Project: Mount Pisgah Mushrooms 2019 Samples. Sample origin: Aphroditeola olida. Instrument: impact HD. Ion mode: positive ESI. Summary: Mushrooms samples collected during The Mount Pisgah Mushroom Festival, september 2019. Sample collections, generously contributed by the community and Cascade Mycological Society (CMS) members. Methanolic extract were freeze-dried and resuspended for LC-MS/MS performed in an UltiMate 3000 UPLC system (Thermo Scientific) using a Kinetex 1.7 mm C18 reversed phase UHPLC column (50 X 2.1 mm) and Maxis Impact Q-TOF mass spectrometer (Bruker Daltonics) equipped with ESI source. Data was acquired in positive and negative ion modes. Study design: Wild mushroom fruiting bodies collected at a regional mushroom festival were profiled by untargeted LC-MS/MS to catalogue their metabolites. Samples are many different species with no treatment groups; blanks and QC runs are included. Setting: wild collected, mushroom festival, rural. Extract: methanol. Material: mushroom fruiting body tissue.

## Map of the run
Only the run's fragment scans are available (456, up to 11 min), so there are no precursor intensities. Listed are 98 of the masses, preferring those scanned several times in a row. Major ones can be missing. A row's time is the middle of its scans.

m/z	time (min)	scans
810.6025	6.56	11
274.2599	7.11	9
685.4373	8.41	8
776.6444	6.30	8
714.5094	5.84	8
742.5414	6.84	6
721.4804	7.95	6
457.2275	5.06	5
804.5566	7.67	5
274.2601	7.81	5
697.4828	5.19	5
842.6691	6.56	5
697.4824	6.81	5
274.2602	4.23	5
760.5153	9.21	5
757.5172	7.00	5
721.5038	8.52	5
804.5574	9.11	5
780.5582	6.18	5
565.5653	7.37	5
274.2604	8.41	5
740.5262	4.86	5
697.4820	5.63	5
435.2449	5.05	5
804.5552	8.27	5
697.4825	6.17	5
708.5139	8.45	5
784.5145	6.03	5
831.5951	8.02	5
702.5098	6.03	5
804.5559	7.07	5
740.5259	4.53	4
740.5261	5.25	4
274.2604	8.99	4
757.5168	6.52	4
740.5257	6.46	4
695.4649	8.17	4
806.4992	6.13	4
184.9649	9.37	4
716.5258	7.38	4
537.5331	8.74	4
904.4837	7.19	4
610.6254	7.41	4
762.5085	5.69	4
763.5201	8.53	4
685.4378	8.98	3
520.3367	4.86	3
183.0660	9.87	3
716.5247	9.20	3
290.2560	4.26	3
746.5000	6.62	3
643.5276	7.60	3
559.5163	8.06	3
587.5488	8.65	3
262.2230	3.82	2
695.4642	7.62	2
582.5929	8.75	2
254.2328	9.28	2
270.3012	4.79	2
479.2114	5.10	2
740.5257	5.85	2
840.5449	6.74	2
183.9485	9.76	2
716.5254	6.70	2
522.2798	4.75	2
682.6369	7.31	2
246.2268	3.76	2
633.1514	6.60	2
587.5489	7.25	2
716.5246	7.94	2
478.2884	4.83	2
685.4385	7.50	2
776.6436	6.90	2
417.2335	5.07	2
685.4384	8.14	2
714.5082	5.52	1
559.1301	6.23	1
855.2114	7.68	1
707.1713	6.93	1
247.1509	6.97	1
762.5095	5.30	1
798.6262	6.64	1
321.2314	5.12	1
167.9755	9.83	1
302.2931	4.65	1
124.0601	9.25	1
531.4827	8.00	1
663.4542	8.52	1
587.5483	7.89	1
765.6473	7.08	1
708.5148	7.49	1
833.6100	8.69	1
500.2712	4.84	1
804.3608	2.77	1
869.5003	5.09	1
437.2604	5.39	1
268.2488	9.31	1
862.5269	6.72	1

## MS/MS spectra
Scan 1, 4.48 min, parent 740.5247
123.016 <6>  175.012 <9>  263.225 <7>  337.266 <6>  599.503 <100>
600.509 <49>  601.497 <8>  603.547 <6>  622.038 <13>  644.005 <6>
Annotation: Level 3: PE 36:4 | C41H74NO8P | [M+H]+. Only the total of carbons and double bonds is known.
Annotated peaks:
  601.497: C35H70O5P+
  599.503: C39H67O4+

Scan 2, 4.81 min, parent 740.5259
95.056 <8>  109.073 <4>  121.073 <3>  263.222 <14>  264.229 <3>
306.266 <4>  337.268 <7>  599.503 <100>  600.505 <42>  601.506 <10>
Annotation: Level 3: PE 36:4 | C41H74NO8P | [M+H]+. Only the total of carbons and double bonds is known.
Annotated peaks:
  599.503: C39H67O4+
  263.222: C14H31O4+

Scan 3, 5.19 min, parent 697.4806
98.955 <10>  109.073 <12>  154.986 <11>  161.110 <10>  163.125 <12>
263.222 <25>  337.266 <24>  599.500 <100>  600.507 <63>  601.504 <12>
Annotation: C39H70O8P+; most likely C39H69O8P as [M+H]+. No structure assigned. Class: Glycerophospholipids.
Annotated peaks:
  599.500: C39H67O4+
  263.222: C14H31O4+

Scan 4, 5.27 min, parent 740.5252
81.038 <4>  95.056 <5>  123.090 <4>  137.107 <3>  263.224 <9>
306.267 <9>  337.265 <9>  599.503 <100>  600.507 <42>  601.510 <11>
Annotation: PE 36:4, C41H74NO8P, [M+H]+; phosphatidylethanolamine by its class-specific fragments. Only the total of carbons and double bonds is known.
Annotated peaks:
  599.503: C39H67O4+

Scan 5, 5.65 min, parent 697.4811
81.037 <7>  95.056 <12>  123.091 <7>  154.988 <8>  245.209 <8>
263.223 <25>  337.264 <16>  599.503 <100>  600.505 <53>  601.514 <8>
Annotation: C39H70O8P+; most likely C39H69O8P as [M+H]+. No structure assigned.
Annotated peaks:
  599.503: C39H67O4+
  263.223: C14H31O4+

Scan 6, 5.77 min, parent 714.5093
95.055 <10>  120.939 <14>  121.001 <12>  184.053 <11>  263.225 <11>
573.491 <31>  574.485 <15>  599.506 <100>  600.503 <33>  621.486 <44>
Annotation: Level 3: PE 34:3 | C39H72NO8P | [M+H]+.
Annotated peaks:
  621.486: C34H70O7P+
  574.485: C36H64NO4+
  573.491: C37H65O4+
  263.225: C17H29NO+•

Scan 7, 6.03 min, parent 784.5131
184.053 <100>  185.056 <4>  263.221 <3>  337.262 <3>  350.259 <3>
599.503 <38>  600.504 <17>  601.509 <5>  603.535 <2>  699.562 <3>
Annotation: Likely the lipid PS 34:1 (C40H76NO10P, [M+Na]+). This ion alone may not settle the call.

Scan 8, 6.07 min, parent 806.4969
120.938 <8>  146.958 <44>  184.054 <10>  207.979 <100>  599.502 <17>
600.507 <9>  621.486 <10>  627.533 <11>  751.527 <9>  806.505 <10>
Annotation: Likely the lipid PS 36:4 (C42H74NO10P, [M+Na]+). This ion alone may not settle the call.

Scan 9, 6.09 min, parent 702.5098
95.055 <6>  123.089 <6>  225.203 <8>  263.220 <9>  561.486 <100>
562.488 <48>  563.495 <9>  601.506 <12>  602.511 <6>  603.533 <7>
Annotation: Lipid: PE 33:2 (C38H72NO8P, [M+H]+).
Annotated peaks:
  561.486: C36H65O4+
  263.220: C14H31O4+

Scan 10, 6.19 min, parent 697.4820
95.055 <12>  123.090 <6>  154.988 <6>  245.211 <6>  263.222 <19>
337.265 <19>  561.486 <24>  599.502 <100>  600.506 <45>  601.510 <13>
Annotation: C39H70O8P+; most likely C39H69O8P as [M+H]+. No structure assigned.
Annotated peaks:
  599.502: C39H67O4+
  561.486: C36H65O4+
  263.222: C14H31O4+
  245.211: C14H29O3+

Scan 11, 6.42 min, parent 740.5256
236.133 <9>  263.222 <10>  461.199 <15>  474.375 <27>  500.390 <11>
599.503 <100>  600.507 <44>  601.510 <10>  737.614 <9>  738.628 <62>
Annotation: PE 36:4, C41H74NO8P, [M+H]+; phosphatidylethanolamine by its class-specific fragments. Only the total of carbons and double bonds is known.
Annotated peaks:
  599.503: C39H67O4+
  263.222: C14H31O4+

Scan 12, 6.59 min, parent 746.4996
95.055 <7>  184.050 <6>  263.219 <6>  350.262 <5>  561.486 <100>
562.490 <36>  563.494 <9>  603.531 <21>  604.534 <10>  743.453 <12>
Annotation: Lipid: PS 33:2 (C39H72NO10P, [M+H]+).
Annotated peaks:
  561.486: C36H65O4+

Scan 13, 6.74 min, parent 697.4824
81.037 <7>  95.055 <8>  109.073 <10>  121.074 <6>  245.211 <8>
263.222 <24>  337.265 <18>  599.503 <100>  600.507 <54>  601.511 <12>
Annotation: C39H70O8P+; most likely C39H69O8P as [M+H]+. No structure assigned.
Annotated peaks:
  599.503: C39H67O4+
  263.222: C14H31O4+
  245.211: C14H29O3+

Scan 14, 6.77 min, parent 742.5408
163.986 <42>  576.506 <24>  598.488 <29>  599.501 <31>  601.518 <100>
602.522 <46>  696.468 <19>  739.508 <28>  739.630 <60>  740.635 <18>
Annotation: Level 3: PE 36:3 | C41H76NO8P | [M+H]+. Sum composition; the individual chains are not resolved.
Annotated peaks:
  601.518: C39H69O4+
  599.501: C39H67O4+

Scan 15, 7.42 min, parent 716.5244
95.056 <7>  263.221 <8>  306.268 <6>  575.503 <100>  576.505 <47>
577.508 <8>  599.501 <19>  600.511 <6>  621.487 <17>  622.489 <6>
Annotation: PE 34:2, C39H74NO8P, [M+H]+; phosphatidylethanolamine by its class-specific fragments. Only the total of carbons and double bonds is known.
Annotated peaks:
  621.487: C34H70O7P+
  600.511: C35H71NO4P+
  575.503: C37H67O4+
  263.221: C14H31O4+

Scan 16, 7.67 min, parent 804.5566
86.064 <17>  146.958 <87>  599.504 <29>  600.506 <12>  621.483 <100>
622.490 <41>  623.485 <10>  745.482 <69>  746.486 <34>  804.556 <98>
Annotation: A weak lead: PC 36:4, C44H80NO8P, [M+Na]+. This scan alone may not settle the call.
Annotated peaks:
  804.556: precursor
  745.482: C41H71NaO8P+
  622.490: C35H70NNaO4P+
  599.504: C39H67O4+

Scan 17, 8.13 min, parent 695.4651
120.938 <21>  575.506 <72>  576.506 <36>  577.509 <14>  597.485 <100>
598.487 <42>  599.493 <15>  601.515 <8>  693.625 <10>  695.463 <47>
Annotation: Likely the lipid PA 34:2 (C37H69O8P, [M+Na]+).

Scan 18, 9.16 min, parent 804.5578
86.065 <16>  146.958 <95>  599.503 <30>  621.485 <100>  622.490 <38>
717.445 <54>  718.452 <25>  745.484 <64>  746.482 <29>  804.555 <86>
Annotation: A weak lead: PC 36:4, C44H80NO8P, [M+Na]+.
Annotated peaks:
  804.555: precursor
  746.482: C41H72NaO8P+•
  718.452: C39H68NaO8P+•
  717.445: C39H67NaO8P+

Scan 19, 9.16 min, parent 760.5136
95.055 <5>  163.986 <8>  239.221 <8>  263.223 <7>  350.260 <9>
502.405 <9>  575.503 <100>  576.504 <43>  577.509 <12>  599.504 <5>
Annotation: phosphatidylserine; PS 34:2; C40H74NO10P; [M+H]+. Only the total of carbons and double bonds is known.
Annotated peaks:
  599.504: C39H67O4+
  575.503: C37H67O4+
  502.405: C28H57NO4P+
  263.223: C14H31O4+

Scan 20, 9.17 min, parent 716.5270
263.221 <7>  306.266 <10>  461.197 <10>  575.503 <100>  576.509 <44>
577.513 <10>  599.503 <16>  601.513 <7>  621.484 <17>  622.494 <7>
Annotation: Lipid: PE 34:2 (C39H74NO8P, [M+H]+).
Annotated peaks:
  622.494: C37H69NO4P+
  621.484: C34H70O7P+
  575.503: C37H67O4+
  263.221: C14H31O4+

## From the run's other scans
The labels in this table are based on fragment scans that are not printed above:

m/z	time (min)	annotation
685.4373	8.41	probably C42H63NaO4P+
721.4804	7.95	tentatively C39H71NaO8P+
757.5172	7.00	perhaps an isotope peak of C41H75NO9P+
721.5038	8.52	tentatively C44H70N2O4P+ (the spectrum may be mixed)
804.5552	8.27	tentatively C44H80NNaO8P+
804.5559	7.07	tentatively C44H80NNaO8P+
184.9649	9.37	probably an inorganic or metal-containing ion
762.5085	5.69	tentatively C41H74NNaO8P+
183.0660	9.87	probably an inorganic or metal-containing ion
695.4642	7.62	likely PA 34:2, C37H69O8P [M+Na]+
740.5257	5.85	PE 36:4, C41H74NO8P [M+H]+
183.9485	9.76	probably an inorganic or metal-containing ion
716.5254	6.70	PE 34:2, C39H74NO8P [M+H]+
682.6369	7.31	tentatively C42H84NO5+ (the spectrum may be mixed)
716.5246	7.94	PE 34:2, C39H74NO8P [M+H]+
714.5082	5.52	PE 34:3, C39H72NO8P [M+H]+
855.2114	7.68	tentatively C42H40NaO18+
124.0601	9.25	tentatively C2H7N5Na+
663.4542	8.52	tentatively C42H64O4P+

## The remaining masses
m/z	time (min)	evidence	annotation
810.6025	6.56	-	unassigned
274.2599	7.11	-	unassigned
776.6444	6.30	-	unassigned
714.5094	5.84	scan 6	PE 34:3, C39H72NO8P [M+H]+
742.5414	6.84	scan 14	PE 36:3, C41H76NO8P [M+H]+
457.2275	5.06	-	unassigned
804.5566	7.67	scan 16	tentatively PC 36:4, C44H80NO8P [M+Na]+
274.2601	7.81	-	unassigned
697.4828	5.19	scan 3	probably C39H69O8P [M+H]+
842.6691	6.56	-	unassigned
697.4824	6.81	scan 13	probably C39H69O8P [M+H]+
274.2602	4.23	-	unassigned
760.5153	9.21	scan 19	PS 34:2, C40H74NO10P [M+H]+
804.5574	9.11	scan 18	tentatively PC 36:4, C44H80NO8P [M+Na]+
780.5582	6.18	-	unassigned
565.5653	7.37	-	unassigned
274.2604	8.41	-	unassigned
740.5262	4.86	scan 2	PE 36:4, C41H74NO8P [M+H]+
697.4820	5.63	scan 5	probably C39H69O8P [M+H]+
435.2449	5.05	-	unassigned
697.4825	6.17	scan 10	probably C39H69O8P [M+H]+
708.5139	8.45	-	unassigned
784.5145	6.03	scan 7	likely PS 34:1, C40H76NO10P [M+Na]+
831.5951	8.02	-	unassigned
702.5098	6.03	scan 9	PE 33:2, C38H72NO8P [M+H]+
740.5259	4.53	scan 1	PE 36:4, C41H74NO8P [M+H]+
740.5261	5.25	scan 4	PE 36:4, C41H74NO8P [M+H]+
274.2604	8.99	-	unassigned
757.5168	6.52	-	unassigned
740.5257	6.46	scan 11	PE 36:4, C41H74NO8P [M+H]+
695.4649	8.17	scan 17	likely PA 34:2, C37H69O8P [M+Na]+
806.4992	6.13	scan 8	likely PS 36:4, C42H74NO10P [M+Na]+
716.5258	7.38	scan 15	PE 34:2, C39H74NO8P [M+H]+
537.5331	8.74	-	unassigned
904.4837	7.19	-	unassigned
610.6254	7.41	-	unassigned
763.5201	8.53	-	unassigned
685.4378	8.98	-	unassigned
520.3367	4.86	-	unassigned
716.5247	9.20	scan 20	PE 34:2, C39H74NO8P [M+H]+
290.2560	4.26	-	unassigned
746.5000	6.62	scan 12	PS 33:2, C39H72NO10P [M+H]+
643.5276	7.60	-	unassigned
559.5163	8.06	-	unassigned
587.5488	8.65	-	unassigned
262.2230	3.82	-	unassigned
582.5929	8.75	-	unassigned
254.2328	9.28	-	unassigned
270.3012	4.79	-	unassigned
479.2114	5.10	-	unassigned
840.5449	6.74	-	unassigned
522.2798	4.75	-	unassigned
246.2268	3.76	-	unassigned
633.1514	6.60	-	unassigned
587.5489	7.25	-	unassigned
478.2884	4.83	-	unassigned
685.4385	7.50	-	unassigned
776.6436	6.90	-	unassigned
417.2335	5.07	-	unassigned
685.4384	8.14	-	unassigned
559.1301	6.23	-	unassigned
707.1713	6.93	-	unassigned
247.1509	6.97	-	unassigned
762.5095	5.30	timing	probably [M+Na]+ of the molecule that gives 740.5261 (PE 36:4)
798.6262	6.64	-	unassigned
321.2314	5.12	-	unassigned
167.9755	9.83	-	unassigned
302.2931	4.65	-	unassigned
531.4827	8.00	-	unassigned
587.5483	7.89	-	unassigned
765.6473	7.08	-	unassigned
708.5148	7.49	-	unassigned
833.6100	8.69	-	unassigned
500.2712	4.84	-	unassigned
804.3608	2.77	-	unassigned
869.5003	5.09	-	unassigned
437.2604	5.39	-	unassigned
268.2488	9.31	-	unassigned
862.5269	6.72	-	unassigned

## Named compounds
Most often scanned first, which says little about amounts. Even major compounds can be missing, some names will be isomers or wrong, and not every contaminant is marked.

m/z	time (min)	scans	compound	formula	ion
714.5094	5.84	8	PE 34:3	C39H72NO8P	[M+H]+
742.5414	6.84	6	PE 36:3	C41H76NO8P	[M+H]+
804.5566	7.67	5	tentatively PC 36:4	C44H80NO8P	[M+Na]+
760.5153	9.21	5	PS 34:2	C40H74NO10P	[M+H]+
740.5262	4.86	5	PE 36:4	C41H74NO8P	[M+H]+
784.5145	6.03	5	likely PS 34:1	C40H76NO10P	[M+Na]+
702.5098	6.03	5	PE 33:2	C38H72NO8P	[M+H]+
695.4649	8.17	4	likely PA 34:2	C37H69O8P	[M+Na]+
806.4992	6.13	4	likely PS 36:4	C42H74NO10P	[M+Na]+
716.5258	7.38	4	PE 34:2	C39H74NO8P	[M+H]+
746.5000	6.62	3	PS 33:2	C39H72NO10P	[M+H]+